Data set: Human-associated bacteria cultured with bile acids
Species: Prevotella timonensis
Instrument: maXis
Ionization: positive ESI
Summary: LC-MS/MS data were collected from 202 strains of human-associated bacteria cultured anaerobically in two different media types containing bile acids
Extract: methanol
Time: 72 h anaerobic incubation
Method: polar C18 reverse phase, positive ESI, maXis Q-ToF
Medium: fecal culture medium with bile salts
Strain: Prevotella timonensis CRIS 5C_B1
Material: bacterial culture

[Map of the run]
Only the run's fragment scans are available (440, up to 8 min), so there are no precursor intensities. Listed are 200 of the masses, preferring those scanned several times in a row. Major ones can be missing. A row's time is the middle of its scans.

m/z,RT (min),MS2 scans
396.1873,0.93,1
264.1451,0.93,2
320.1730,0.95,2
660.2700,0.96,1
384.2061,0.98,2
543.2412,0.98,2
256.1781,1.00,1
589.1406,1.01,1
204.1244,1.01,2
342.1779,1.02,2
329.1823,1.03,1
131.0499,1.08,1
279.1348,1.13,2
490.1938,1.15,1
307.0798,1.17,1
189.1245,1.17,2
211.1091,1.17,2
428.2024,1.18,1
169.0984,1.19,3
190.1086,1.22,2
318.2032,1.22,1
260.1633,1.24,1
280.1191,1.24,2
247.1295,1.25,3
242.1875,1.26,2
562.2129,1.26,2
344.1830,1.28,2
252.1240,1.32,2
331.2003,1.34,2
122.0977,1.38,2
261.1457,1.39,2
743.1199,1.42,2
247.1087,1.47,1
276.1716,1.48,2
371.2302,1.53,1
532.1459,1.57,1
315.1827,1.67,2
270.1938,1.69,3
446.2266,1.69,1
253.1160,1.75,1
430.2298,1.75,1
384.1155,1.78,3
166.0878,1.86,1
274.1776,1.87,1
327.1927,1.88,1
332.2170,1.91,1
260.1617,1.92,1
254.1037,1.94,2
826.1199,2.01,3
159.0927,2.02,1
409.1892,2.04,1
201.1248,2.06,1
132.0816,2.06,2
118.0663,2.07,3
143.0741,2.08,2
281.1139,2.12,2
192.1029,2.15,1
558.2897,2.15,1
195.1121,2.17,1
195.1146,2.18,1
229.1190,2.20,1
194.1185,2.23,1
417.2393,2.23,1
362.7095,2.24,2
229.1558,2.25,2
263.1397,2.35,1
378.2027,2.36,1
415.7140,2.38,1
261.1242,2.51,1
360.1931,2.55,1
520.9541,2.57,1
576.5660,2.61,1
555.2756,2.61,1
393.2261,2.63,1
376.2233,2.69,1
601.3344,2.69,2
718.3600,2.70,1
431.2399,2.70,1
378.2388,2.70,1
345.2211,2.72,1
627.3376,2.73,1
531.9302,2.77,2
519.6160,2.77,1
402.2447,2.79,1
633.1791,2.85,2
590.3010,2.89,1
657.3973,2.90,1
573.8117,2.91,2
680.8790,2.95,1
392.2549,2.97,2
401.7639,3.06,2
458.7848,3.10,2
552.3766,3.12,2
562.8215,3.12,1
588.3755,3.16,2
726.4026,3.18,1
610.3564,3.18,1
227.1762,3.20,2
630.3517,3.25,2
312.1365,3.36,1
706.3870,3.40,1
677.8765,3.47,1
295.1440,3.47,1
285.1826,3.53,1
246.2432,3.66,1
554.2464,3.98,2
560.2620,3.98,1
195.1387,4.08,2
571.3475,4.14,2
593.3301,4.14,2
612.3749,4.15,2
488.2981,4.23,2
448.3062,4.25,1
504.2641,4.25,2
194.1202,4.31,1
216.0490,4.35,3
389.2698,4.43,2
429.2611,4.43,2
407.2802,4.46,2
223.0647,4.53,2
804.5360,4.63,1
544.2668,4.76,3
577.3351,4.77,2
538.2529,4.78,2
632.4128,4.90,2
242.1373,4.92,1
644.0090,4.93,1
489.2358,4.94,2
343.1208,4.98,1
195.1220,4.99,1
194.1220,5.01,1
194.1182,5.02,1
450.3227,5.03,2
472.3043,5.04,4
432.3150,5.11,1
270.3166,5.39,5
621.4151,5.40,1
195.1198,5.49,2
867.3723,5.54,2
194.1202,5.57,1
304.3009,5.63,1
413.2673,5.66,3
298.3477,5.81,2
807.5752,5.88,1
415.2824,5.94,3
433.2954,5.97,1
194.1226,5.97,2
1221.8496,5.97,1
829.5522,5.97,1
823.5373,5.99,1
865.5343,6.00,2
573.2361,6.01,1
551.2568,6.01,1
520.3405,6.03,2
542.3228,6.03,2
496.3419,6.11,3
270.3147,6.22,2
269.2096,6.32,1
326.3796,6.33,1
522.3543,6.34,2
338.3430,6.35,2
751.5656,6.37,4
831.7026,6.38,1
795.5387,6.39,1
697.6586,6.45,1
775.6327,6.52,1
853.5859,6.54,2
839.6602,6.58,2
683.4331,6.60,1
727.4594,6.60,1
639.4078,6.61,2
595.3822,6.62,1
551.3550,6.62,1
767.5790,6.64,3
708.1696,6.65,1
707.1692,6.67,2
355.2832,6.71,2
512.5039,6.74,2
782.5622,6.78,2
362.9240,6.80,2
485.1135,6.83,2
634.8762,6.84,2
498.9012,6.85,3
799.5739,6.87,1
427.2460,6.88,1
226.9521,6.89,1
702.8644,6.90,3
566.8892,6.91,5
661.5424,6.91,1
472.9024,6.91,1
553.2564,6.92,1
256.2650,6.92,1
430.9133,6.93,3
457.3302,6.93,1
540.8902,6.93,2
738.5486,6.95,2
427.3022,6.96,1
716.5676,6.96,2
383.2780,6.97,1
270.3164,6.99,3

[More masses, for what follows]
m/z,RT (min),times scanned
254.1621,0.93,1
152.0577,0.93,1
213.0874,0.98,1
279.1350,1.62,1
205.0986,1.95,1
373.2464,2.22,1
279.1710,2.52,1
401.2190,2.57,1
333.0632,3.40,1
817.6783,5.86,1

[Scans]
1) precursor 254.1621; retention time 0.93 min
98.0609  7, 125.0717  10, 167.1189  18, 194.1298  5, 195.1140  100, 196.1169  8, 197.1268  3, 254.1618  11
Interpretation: [M+H]+ of C11H19N5O2; a weak lead is Verpacamide A, NC(N)=NCCCC1NC(=O)C2CCCN2C1=O or something close to it. Confidence 0.59.
Assigned peaks: 98.0609: C5H8NO+; 125.0717: C6H9N2O+; 167.1189: C9H15N2O+; 194.1298: C10H16N3O+; 195.1140: C10H15N2O2+; 254.1618: C11H20N5O2+ (precursor)

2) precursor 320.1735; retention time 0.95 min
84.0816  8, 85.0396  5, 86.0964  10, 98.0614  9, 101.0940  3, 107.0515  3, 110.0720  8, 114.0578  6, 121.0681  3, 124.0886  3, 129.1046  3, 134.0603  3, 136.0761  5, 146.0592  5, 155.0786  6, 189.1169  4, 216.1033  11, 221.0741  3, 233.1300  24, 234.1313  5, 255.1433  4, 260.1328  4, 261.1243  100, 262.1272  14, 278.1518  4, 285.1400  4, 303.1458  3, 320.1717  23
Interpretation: [M+H]+ of C15H21N5O3; a weak lead is N=C(N)NCCCC1NC(=O)C(Cc2ccc(O)cc2)NC1=O or something close to it. Confidence 0.67.
Assigned peaks: 84.0816: C5H10N+; 85.0396: C3H5N2O+; 86.0964: C5H12N+; 98.0614: C5H8NO+; 110.0720: C5H8N3+; 136.0761: C8H10NO+; 216.1033: C13H14NO2+; 233.1300: C13H17N2O2+; 261.1243: C14H17N2O3+; 278.1518: C14H20N3O3+; 320.1717: C15H22N5O3+ (precursor)

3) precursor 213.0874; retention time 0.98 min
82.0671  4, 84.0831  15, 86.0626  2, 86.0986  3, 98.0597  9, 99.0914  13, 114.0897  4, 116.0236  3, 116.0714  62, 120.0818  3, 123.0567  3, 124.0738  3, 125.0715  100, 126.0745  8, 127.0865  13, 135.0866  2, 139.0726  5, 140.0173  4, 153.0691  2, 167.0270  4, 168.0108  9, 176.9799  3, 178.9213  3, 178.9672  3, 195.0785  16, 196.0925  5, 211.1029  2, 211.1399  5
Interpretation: [M+H]+ of C9H12N2O4; a weak lead is O=C(O)CC1NC(=O)C2CCCN2C1=O or something close to it. Confidence 0.50.
Assigned peaks: 84.0831: C5H10N+; 98.0597: C5H8NO+; 99.0914: C5H11N2+; 116.0714: C5H10NO2+; 125.0715: C6H9N2O+; 127.0865: C6H11N2O+; 195.0785: C9H11N2O3+

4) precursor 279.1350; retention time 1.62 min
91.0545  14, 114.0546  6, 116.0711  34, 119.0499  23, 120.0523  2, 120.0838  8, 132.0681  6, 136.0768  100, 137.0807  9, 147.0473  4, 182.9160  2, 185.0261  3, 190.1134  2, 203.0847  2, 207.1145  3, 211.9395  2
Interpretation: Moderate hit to tyrosyl-proline, C1CC(C(=O)O)N(C(=O)C(N)Cc2ccc(O)cc2)C1; C14H18N2O4 as [M+H]+. The formula is firmer than the structure.
Assigned peaks: 91.0545: C7H7+; 114.0546: C5H8NO2+; 116.0711: C5H10NO2+; 119.0499: C8H7O+; 132.0681: C5H10NO3+; 136.0768: C8H10NO+

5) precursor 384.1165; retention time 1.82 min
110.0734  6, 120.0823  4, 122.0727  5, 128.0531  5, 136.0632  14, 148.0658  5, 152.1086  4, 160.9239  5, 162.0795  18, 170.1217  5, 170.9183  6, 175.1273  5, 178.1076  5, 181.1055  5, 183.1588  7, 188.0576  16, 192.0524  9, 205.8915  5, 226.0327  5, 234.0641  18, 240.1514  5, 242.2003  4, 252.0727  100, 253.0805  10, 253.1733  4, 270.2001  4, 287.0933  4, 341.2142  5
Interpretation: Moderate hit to S-N6-succinyladenosine, O=C(O)CC(Nc1ncnc2c1ncn2C1OC(CO)C(O)C1O)C(=O)O; C14H17N5O8 as [M+H]+. The formula is firmer than the structure.
Assigned peaks: 136.0632: C5H6N5+; 162.0795: C7H8N5+

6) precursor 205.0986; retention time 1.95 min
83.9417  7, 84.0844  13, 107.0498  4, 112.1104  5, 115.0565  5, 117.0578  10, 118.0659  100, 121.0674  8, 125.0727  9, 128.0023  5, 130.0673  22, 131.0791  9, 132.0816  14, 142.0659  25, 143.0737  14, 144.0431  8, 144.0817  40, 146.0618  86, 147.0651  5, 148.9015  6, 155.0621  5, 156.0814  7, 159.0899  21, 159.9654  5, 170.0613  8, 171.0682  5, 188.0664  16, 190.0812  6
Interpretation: Formula C11H12N2O2, ion [M+H]+. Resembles Tryptophan (C(=O)(O)C(N)Cc1c[nH]c2ccccc12) but not peak for peak; possibly an isomer.
Assigned peaks: 115.0565: C9H7+; 118.0659: C8H8N+; 130.0673: C9H8N+; 132.0816: C9H10N+; 142.0659: C10H8N+; 144.0817: C10H10N+; 146.0618: C9H8NO+; 170.0613: C11H8NO+

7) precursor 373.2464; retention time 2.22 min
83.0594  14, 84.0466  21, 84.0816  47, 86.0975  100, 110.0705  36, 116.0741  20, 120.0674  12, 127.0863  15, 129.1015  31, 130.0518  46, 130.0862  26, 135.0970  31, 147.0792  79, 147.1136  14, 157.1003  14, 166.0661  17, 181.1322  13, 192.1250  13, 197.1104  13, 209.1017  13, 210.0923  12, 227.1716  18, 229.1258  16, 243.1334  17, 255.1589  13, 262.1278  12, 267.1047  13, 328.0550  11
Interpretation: [M+H]+ of C17H32N4O5; a weak lead is Ile-Ile-Gln, CCC(C)C(N)C(=O)NC(C(=O)NC(CCC(N)=O)C(=O)O)C(C)CC or something close to it. A better scan would help confirm this. Confidence 0.51.
Assigned peaks: 83.0594: C4H7N2+; 84.0466: C4H6NO+; 84.0816: C5H10N+; 86.0975: C5H12N+; 110.0705: C5H8N3+; 120.0674: C4H10NO3+; 127.0863: C6H11N2O+; 129.1015: C6H13N2O+; 130.0518: C5H8NO3+; 130.0862: C6H12NO2+; 147.1136: C6H15N2O2+; 157.1003: C12H13+; 166.0661: C12H8N+; 181.1322: C5H17N4O3+; 192.1250: C8H18NO4+; 197.1104: C13H13N2+; 229.1258: C15H17O2+; 243.1334: C11H19N2O4+; 255.1589: C14H23O4+
Structure candidates for C17H32N4O5 [M+H]+, most likely first: Ile-Ile-Gln, CCC(C)C(N)C(=O)NC(C(=O)NC(CCC(N)=O)C(=O)O)C(C)CC (0.13); Ile-Leu-Gln, CCC(C)C(N)C(=O)NC(CC(C)C)C(=O)NC(CCC(N)=O)C(=O)O (0.04); Leu-Ile-Gln, CCC(C)C(NC(=O)C(N)CC(C)C)C(=O)NC(CCC(N)=O)C(=O)O (0.03); Leu-Leu-Gln, CC(C)CC(N)C(=O)NC(CC(C)C)C(=O)NC(CCC(N)=O)C(=O)O (0.03); something else (0.77)

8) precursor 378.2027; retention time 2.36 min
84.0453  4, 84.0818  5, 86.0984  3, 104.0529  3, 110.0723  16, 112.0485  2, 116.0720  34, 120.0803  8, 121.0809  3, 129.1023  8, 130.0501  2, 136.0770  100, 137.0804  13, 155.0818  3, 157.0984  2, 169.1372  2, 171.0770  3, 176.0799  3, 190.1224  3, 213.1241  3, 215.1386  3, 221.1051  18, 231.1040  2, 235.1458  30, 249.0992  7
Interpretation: Likely Tyr-Val-Pro, CC(C)C(NC(=O)C(N)Cc1ccc(O)cc1)C(=O)N1CCCC1C(=O)O or a close isomer (C19H27N3O5, [M+H]+). Confidence 0.75.
Assigned peaks: 84.0818: C5H10N+; 110.0723: C5H8N3+; 116.0720: C5H10NO2+; 120.0803: C8H10N+; 129.1023: C6H13N2O+; 136.0770: C8H10NO+; 235.1458: C13H19N2O2+

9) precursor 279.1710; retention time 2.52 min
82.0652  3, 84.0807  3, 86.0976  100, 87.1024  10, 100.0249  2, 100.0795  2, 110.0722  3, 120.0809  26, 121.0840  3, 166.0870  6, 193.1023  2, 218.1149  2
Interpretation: Likely H-Ile-Phe, CCC(C)C(N)C(=O)NC(Cc1ccccc1)C(=O)O or a close isomer (C15H22N2O3, [M+H]+). Confidence 0.70. Likely class: Carboxylic acids and derivatives.
Assigned peaks: 86.0976: C5H12N+; 120.0809: C8H10N+; 166.0870: C9H12NO2+
Structure candidates for C15H22N2O3 [M+H]+, most likely first: H-Ile-Phe, CCC(C)C(N)C(=O)NC(Cc1ccccc1)C(=O)O (0.34); H-Leu-Phe-OH, CC(C)CC(N)C(=O)NC(Cc1ccccc1)C(=O)O (0.22); something else (0.44)

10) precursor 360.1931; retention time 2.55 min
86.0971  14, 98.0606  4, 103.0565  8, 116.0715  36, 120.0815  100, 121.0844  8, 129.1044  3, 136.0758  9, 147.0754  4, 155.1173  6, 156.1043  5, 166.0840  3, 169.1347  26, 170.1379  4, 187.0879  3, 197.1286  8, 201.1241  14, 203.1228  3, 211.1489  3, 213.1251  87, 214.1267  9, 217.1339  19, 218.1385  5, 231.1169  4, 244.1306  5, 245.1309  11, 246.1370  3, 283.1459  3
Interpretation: Likely Phe-Pro-Pro, NC(Cc1ccccc1)C(=O)N1CCCC1C(=O)N1CCCC1C(=O)O or a close isomer (C19H25N3O4, [M+H]+). Confidence 0.73.
Assigned peaks: 86.0971: C5H12N+; 98.0606: C5H8NO+; 103.0565: C8H7+; 116.0715: C5H10NO2+; 120.0815: C8H10N+; 136.0758: C8H10NO+; 155.1173: C8H15N2O+; 156.1043: C8H14NO2+; 169.1347: C9H17N2O+; 197.1286: C10H17N2O2+; 201.1241: C9H17N2O3+; 213.1251: C10H17N2O3+; 217.1339: C13H17N2O+; 244.1306: C10H18N3O4+; 245.1309: C14H17N2O2+

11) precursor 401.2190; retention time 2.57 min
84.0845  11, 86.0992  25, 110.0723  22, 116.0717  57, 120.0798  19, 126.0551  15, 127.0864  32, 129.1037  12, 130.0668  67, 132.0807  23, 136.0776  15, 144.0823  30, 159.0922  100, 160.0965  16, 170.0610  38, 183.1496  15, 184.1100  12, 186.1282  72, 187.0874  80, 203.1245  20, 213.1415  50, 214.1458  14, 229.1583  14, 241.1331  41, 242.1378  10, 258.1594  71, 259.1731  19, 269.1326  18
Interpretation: Likely CC(C)C(NC(=O)C(N)Cc1c[nH]c2ccccc12)C(=O)N1CCCC1C(=O)O or a close isomer (C21H28N4O4, [M+H]+). Confidence 0.72.
Assigned peaks: 110.0723: C5H8N3+; 116.0717: C5H10NO2+; 120.0798: C8H10N+; 126.0551: C6H8NO2+; 127.0864: C6H11N2O+; 129.1037: C6H13N2O+; 130.0668: C9H8N+; 132.0807: C9H10N+; 136.0776: C8H10NO+; 144.0823: C10H10N+; 159.0922: C10H11N2+; 170.0610: C11H8NO+; 183.1496: C10H19N2O+; 184.1100: C8H14N3O2+; 186.1282: C13H16N+; 187.0874: C11H11N2O+; 213.1415: C14H17N2+; 259.1731: C17H23O2+; 269.1326: C16H17N2O2+

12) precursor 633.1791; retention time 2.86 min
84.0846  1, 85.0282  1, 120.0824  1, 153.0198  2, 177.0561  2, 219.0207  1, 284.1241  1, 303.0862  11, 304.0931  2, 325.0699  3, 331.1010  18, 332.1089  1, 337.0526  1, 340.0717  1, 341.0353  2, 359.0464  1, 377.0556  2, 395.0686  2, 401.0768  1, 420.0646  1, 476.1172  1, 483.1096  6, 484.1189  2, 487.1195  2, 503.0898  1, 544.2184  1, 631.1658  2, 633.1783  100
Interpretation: Likely Hesperidin, COc1ccc(C2CC(=O)c3c(O)cc(OC4OC(COC5OC(C)C(O)C(O)C5O)C(O)C(O)C4O)cc3O2)cc1O or a close isomer (C28H34O15, [M+Na]+). Confidence 0.88. Likely class: Flavonoids.
Assigned peaks: 153.0198: C7H5O4+; 177.0561: C10H9O3+; 401.0768: C16H17O12+; 487.1195: C22H24NaO11+; 633.1783: C28H34NaO15+ (precursor)
Structure candidates for C28H34O15 [M+Na]+, most likely first: Hesperidin, COc1ccc(C2CC(=O)c3c(O)cc(OC4OC(COC5OC(C)C(O)C(O)C5O)C(O)C(O)C4O)cc3O2)cc1O (0.30); Neohesperidin, COc1ccc(C2CC(=O)c3c(O)cc(OC4OC(CO)C(O)C(O)C4OC4OC(C)C(O)C(O)C4O)cc3O2)cc1O (0.10); COc1cc(C2CC(=O)c3c(O)cc(OC4OC(CO)C(O)C(O)C4OC4OC(C)C(O)C(O)C4O)cc3O2)ccc1O (0.04); something else (0.56)

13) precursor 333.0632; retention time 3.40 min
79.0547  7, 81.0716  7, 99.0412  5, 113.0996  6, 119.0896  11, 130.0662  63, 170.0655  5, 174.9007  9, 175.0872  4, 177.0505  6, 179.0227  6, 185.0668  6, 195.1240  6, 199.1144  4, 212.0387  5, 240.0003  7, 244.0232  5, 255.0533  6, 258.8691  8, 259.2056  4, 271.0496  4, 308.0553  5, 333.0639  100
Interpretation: Tentatively Sulfadimethoxine, COc1cc(NS(=O)(=O)c2ccc(N)cc2)nc(OC)n1 (C12H14N4O4S, [M+Na]+). Another ion of the same compound would help confirm this. Confidence 0.51.
Assigned peaks: 79.0547: C6H7+; 81.0716: C6H9+; 99.0412: C3H8NaO2+; 130.0662: C9H8N+; 170.0655: C8H12NOS+; 177.0505: C9H9N2S+; 333.0639: C12H14N4NaO4S+ (precursor)

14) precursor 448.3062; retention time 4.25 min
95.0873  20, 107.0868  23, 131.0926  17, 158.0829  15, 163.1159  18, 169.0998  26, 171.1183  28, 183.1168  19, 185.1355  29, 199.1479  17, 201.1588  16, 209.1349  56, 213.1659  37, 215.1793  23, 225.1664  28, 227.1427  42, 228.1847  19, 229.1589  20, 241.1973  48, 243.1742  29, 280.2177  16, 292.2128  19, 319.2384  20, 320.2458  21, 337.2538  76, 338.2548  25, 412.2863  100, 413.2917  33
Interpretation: Tentatively glycocholic acid, CC(CCC(=O)NCC(=O)O)C1CCC2C3C(O)CC4CC(O)CCC4(C)C3CC(O)C12C (C26H43NO6, [M+H-H2O]+). Confidence 0.63.
Assigned peaks: 95.0873: C7H11+; 107.0868: C8H11+; 158.0829: C7H12NO3+; 171.1183: C13H15+; 183.1168: C14H15+; 185.1355: C14H17+; 199.1479: C15H19+; 209.1349: C16H17+; 213.1659: C16H21+; 215.1793: C16H23+; 225.1664: C17H21+; 227.1427: C16H19O+; 229.1589: C16H21O+; 241.1973: C18H25+; 243.1742: C17H23O+; 292.2128: C14H30NO5+; 320.2458: C16H34NO5+; 337.2538: C24H33O+; 412.2863: C26H38NO3+
Structure candidates for C26H43NO6 [M+H-H2O]+, most likely first: glycocholic acid, CC(CCC(=O)NCC(=O)O)C1CCC2C3C(O)CC4CC(O)CCC4(C)C3CC(O)C12C (0.63); CC(CCC(=O)NCC(=O)O)C1CCC2C3(O)CCC4CC(O)CCC4(C)C3CC(O)C12C (0.05); something else (0.32)

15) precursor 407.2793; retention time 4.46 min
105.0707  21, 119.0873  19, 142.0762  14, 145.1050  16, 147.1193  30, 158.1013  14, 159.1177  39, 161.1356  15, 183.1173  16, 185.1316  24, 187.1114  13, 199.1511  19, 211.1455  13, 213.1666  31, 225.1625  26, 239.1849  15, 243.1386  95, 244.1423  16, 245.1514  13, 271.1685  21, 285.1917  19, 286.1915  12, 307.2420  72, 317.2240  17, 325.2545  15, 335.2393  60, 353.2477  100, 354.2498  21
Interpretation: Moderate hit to 3-alpha-7-beta-12-keto, CC(CCC(=O)O)C1CCC2C3C(O)CC4CC(O)CCC4(C)C3CC(=O)C12C; C24H38O5 as [M+H]+. The formula is firmer than the structure.
Assigned peaks: 105.0707: C8H9+; 119.0873: C9H11+; 147.1193: C11H15+; 159.1177: C12H15+; 183.1173: C14H15+; 185.1316: C14H17+; 199.1511: C15H19+; 213.1666: C16H21+; 307.2420: C23H31+; 325.2545: C23H33O+; 335.2393: C24H31O+; 353.2477: C24H33O2+

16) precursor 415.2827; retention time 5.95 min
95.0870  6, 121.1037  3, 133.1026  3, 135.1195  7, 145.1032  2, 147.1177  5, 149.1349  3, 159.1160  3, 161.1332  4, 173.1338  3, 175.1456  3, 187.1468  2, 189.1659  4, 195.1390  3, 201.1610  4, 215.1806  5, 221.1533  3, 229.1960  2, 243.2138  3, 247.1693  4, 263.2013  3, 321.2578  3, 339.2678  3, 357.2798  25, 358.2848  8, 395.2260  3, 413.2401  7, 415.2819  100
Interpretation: [M+Na]+ of C24H40O4: ChenoDeoxyCholic acid, CC(CCC(=O)O)C1CCC2C3C(O)CC4CC(O)CCC4(C)C3CCC12C, or an isomer much like it. Confidence 0.93.
Assigned peaks: 95.0870: C7H11+; 121.1037: C9H13+; 133.1026: C10H13+; 135.1195: C10H15+; 145.1032: C11H13+; 147.1177: C11H15+; 149.1349: C11H17+; 161.1332: C12H17+; 173.1338: C13H17+; 189.1659: C14H21+; 243.2138: C18H27+; 415.2819: C24H40NaO4+ (precursor)

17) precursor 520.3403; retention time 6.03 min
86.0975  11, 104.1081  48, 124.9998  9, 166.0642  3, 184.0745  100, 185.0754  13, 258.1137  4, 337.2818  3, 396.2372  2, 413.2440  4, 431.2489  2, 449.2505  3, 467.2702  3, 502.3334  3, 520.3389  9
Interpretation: Lipid: LPC 18:2 (C26H50NO7P, [M+H]+).
Assigned peaks: 86.0975: C5H12N+; 104.1081: C5H14NO+; 124.9998: C2H6O4P+; 184.0745: C5H15NO4P+; 520.3389: C26H51NO7P+ (precursor)

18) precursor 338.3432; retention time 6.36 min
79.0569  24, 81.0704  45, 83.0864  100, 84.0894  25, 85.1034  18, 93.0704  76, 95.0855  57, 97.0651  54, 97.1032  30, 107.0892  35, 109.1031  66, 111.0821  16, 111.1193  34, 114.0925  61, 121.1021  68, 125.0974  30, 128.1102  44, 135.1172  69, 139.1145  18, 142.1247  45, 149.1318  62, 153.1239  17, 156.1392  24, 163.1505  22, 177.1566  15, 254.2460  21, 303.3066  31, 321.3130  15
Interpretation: Tentatively the lipid FA 22:1 amide (C22H43NO, [M+H]+). Confidence 0.94.
Assigned peaks: 81.0704: C6H9+; 83.0864: C6H11+; 85.1034: C6H13+; 93.0704: C7H9+; 95.0855: C7H11+; 97.0651: C6H9O+; 97.1032: C7H13+; 109.1031: C8H13+; 111.0821: C7H11O+; 111.1193: C8H15+; 114.0925: C6H12NO+; 121.1021: C9H13+; 125.0974: C8H13O+; 135.1172: C10H15+; 139.1145: C9H15O+; 142.1247: C8H16NO+; 149.1318: C11H17+; 156.1392: C9H18NO+; 163.1505: C12H19+; 303.3066: C22H39+

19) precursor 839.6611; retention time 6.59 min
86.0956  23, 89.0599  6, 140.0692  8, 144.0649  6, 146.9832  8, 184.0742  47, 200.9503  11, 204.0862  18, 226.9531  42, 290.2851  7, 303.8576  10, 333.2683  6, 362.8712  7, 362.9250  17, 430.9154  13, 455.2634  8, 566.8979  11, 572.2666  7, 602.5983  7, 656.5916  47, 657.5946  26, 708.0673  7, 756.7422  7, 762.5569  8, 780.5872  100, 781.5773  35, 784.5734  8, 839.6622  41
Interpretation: Tentatively the lipid SM 41:1;O3 (C46H93N2O7P, [M+Na]+). A better scan would help confirm this. Confidence 0.70.
Assigned peaks: 86.0956: C5H12N+; 140.0692: C5H11NNaO2+; 780.5872: C43H84NNaO7P+; 839.6622: C46H93N2NaO7P+ (precursor)

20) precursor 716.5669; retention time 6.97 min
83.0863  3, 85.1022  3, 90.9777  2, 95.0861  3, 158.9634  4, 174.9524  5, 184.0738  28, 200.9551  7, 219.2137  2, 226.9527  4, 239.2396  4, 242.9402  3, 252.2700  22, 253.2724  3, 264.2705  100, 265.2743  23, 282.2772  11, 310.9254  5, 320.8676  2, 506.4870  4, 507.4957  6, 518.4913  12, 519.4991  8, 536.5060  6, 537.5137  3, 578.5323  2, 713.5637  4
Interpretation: C40H77NO9, [M+H]+: HexCer 34:1;O3 or an isomer (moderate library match).
Assigned peaks: 252.2700: C17H34N+; 264.2705: C18H34N+; 518.4913: C34H64NO2+; 536.5060: C34H66NO3+

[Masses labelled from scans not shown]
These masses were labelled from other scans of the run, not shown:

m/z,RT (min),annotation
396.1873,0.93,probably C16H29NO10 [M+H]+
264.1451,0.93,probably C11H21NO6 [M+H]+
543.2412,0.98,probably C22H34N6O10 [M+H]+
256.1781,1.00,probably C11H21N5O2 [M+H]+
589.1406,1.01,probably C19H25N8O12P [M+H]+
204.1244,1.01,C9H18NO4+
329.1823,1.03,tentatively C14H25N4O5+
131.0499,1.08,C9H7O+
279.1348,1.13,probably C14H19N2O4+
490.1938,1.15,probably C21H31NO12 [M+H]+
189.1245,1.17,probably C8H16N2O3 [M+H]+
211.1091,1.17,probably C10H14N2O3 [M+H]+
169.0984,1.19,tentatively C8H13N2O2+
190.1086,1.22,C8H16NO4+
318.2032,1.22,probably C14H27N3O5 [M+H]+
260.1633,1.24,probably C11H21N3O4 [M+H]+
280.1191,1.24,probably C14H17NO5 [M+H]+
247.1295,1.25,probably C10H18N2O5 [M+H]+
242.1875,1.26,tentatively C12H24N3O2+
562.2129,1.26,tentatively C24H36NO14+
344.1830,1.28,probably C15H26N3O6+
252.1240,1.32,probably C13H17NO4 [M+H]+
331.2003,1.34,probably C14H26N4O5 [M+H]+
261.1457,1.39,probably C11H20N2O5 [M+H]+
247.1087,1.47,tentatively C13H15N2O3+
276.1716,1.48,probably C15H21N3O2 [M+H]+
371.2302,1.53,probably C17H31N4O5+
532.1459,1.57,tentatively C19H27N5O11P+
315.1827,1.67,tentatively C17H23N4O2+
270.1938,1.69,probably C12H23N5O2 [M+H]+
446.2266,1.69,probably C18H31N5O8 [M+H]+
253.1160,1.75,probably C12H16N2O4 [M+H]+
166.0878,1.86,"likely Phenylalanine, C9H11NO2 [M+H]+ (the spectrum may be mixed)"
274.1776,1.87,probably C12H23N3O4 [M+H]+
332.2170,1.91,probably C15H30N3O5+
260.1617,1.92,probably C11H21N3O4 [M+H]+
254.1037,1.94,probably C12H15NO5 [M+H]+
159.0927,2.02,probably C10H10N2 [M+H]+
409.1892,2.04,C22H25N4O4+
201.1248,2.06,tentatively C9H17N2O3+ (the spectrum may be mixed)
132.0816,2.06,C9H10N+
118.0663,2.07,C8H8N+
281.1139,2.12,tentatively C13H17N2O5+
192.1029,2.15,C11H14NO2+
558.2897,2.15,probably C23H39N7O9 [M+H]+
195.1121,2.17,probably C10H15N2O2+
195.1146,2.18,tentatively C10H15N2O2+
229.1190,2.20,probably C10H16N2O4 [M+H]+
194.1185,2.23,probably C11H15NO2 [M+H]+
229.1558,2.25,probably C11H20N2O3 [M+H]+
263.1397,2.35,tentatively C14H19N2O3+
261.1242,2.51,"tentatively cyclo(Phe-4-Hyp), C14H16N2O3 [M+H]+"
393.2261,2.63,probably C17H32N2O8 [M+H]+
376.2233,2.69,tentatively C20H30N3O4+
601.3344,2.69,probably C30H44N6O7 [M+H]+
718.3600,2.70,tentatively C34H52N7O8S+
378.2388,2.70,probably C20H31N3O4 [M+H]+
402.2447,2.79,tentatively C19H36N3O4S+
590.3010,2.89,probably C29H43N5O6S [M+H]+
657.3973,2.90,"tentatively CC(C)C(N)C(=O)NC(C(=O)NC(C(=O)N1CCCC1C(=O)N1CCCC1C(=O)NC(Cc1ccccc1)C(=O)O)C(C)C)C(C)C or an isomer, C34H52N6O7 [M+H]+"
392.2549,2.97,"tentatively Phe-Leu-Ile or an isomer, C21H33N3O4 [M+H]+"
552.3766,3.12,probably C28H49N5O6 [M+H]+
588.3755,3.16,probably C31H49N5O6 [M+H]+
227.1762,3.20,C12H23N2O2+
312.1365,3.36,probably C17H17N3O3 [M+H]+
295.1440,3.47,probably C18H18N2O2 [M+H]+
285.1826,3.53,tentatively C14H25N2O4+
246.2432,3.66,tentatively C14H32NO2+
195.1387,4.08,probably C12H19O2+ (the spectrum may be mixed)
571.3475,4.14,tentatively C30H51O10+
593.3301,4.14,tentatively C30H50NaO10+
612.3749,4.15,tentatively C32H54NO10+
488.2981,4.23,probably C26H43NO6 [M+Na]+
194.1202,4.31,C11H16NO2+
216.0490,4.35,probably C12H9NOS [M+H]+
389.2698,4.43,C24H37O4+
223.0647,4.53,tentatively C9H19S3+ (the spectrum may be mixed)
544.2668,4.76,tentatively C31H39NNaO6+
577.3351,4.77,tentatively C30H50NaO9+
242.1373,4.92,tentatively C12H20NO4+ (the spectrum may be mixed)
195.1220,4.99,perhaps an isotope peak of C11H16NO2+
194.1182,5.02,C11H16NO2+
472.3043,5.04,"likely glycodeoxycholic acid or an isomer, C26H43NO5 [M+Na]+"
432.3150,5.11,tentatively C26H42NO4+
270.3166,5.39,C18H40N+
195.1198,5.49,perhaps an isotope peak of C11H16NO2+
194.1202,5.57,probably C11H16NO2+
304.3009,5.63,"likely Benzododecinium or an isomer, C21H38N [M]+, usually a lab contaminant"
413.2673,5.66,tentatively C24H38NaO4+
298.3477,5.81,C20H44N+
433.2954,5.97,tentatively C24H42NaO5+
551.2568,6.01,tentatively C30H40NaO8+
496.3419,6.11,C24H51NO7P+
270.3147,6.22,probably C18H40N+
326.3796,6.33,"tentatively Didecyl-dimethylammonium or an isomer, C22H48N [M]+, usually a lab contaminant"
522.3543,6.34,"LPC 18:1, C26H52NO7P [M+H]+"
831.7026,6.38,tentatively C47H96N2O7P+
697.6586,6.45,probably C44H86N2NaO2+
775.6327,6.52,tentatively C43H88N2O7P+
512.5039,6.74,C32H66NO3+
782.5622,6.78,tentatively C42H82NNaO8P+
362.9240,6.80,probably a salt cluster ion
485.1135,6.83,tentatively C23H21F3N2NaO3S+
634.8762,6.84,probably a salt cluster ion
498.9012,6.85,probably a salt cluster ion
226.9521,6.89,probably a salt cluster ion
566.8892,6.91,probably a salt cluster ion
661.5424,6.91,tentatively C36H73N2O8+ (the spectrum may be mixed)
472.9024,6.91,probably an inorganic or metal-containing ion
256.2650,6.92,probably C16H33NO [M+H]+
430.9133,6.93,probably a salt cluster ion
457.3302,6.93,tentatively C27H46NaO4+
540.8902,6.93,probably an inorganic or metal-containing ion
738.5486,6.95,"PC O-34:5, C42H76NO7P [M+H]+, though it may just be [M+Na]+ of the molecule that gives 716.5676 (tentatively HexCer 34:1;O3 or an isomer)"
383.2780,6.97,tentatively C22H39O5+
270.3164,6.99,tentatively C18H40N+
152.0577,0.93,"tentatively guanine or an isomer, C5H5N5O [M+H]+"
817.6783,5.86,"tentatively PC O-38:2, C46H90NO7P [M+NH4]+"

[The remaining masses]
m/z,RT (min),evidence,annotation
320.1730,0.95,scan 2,"tentatively N=C(N)NCCCC1NC(=O)C(Cc2ccc(O)cc2)NC1=O or an isomer, C15H21N5O3 [M+H]+"
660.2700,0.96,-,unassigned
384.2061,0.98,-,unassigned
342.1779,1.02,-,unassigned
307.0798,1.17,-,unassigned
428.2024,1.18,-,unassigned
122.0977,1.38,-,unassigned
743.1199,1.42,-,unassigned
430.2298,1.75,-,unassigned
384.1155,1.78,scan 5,"tentatively S-N6-succinyladenosine or an isomer, C14H17N5O8 [M+H]+"
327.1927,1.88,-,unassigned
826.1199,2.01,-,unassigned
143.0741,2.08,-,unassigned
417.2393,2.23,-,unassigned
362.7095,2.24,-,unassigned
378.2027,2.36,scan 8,"likely Tyr-Val-Pro or an isomer, C19H27N3O5 [M+H]+"
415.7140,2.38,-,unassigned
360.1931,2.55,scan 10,"likely Phe-Pro-Pro or an isomer, C19H25N3O4 [M+H]+"
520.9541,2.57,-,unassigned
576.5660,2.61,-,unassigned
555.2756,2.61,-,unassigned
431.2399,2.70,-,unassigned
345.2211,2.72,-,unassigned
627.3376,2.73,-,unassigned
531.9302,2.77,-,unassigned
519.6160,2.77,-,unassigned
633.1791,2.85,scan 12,"likely Hesperidin or an isomer, C28H34O15 [M+Na]+"
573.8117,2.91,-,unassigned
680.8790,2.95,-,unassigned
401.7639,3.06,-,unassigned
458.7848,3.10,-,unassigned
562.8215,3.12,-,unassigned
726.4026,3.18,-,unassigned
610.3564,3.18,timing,probably [M+Na]+ of the molecule that gives 588.3755 (C31H49N5O6)
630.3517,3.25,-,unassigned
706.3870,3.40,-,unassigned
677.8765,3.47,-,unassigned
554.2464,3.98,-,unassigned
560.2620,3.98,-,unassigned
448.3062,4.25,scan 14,"tentatively glycocholic acid, C26H43NO6 [M+H-H2O]+"
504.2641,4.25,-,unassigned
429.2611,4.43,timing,probably [M+Na]+ of the molecule that gives 407.2802 (tentatively 3-alpha-7-beta-12-keto or an isomer)
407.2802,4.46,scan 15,"tentatively 3-alpha-7-beta-12-keto or an isomer, C24H38O5 [M+H]+"
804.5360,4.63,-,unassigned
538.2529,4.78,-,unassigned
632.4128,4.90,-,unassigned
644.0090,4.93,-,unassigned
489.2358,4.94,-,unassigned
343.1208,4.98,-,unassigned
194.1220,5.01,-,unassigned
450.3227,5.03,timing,probably [M+H]+ of the molecule that gives 472.3043 (likely glycodeoxycholic acid or an isomer)
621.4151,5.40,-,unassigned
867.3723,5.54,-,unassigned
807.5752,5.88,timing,probably [2M+Na]+ of the molecule that gives 415.2824 (ChenoDeoxyCholic acid or an isomer)
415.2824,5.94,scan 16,"ChenoDeoxyCholic acid or an isomer, C24H40O4 [M+Na]+"
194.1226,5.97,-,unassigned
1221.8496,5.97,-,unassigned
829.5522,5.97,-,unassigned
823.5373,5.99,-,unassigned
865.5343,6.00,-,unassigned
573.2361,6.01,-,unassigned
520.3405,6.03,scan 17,"LPC 18:2, C26H50NO7P [M+H]+"
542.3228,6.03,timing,probably [M+Na]+ of the molecule that gives 520.3405 (LPC 18:2)
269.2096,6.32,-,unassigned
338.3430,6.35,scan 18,"tentatively FA 22:1 amide, C22H43NO [M+H]+, usually a lab contaminant"
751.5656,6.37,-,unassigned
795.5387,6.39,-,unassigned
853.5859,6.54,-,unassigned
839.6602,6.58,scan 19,"tentatively SM 41:1;O3, C46H93N2O7P [M+Na]+"
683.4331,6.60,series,"probably an ethoxylated polymer, one of a series 44.026 Da apart in neutral mass"
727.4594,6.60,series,"probably an ethoxylated polymer, one of a series 44.026 Da apart in neutral mass"
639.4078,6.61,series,"probably an ethoxylated polymer, one of a series 44.026 Da apart in neutral mass"
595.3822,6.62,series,"probably an ethoxylated polymer, one of a series 44.026 Da apart in neutral mass"
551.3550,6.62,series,"probably an ethoxylated polymer, one of a series 44.026 Da apart in neutral mass"
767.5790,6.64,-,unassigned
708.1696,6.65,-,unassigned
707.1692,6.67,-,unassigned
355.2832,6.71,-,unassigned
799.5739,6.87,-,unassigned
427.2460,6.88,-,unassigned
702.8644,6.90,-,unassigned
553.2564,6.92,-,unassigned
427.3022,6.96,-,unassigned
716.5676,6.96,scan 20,"tentatively HexCer 34:1;O3 or an isomer, C40H77NO9 [M+H]+"
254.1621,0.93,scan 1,"tentatively Verpacamide A or an isomer, C11H19N5O2 [M+H]+"
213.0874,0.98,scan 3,"tentatively O=C(O)CC1NC(=O)C2CCCN2C1=O or an isomer, C9H12N2O4 [M+H]+"
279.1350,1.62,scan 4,"tentatively tyrosyl-proline or an isomer, C14H18N2O4 [M+H]+"
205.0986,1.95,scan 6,"tentatively Tryptophan or an isomer, C11H12N2O2 [M+H]+"
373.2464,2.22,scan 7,"tentatively Ile-Ile-Gln or an isomer, C17H32N4O5 [M+H]+"
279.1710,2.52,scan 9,"likely H-Ile-Phe or an isomer, C15H22N2O3 [M+H]+"
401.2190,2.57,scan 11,"likely CC(C)C(NC(=O)C(N)Cc1c[nH]c2ccccc12)C(=O)N1CCCC1C(=O)O or an isomer, C21H28N4O4 [M+H]+"
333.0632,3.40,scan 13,"tentatively Sulfadimethoxine, C12H14N4O4S [M+Na]+, often an added standard"

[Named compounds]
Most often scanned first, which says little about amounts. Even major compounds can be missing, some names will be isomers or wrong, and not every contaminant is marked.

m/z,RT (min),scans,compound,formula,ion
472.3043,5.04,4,likely glycodeoxycholic acid or an isomer,C26H43NO5,[M+Na]+
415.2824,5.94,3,ChenoDeoxyCholic acid or an isomer,C24H40O4,[M+Na]+
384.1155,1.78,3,tentatively S-N6-succinyladenosine or an isomer,C14H17N5O8,[M+H]+
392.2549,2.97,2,tentatively Phe-Leu-Ile or an isomer,C21H33N3O4,[M+H]+
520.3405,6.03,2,LPC 18:2,C26H50NO7P,[M+H]+
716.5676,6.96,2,tentatively HexCer 34:1;O3 or an isomer,C40H77NO9,[M+H]+
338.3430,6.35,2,"tentatively FA 22:1 amide, usually a lab contaminant",C22H43NO,[M+H]+
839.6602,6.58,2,tentatively SM 41:1;O3,C46H93N2O7P,[M+Na]+
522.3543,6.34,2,LPC 18:1,C26H52NO7P,[M+H]+
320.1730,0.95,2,tentatively N=C(N)NCCCC1NC(=O)C(Cc2ccc(O)cc2)NC1=O or an isomer,C15H21N5O3,[M+H]+
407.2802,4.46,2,tentatively 3-alpha-7-beta-12-keto or an isomer,C24H38O5,[M+H]+
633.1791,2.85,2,likely Hesperidin or an isomer,C28H34O15,[M+Na]+
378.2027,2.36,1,likely Tyr-Val-Pro or an isomer,C19H27N3O5,[M+H]+
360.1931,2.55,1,likely Phe-Pro-Pro or an isomer,C19H25N3O4,[M+H]+
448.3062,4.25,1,tentatively glycocholic acid,C26H43NO6,[M+H-H2O]+
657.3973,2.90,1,tentatively CC(C)C(N)C(=O)NC(C(=O)NC(C(=O)N1CCCC1C(=O)N1CCCC1C(=O)NC(Cc1ccccc1)C(=O)O)C(C)C)C(C)C or an isomer,C34H52N6O7,[M+H]+
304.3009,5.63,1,"likely Benzododecinium or an isomer, usually a lab contaminant",C21H38N,[M]+
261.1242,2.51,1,tentatively cyclo(Phe-4-Hyp),C14H16N2O3,[M+H]+
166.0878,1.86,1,likely Phenylalanine (the spectrum may be mixed),C9H11NO2,[M+H]+
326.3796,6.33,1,"tentatively Didecyl-dimethylammonium or an isomer, usually a lab contaminant",C22H48N,[M]+
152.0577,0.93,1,tentatively guanine or an isomer,C5H5N5O,[M+H]+
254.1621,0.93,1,tentatively Verpacamide A or an isomer,C11H19N5O2,[M+H]+
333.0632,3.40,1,"tentatively Sulfadimethoxine, often an added standard",C12H14N4O4S,[M+Na]+
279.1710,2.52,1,likely H-Ile-Phe or an isomer,C15H22N2O3,[M+H]+
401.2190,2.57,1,likely CC(C)C(NC(=O)C(N)Cc1c[nH]c2ccccc12)C(=O)N1CCCC1C(=O)O or an isomer,C21H28N4O4,[M+H]+
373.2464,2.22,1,tentatively Ile-Ile-Gln or an isomer,C17H32N4O5,[M+H]+
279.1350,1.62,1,tentatively tyrosyl-proline or an isomer,C14H18N2O4,[M+H]+
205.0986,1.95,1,tentatively Tryptophan or an isomer,C11H12N2O2,[M+H]+
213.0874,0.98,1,tentatively O=C(O)CC1NC(=O)C2CCCN2C1=O or an isomer,C9H12N2O4,[M+H]+
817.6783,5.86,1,tentatively PC O-38:2,C46H90NO7P,[M+NH4]+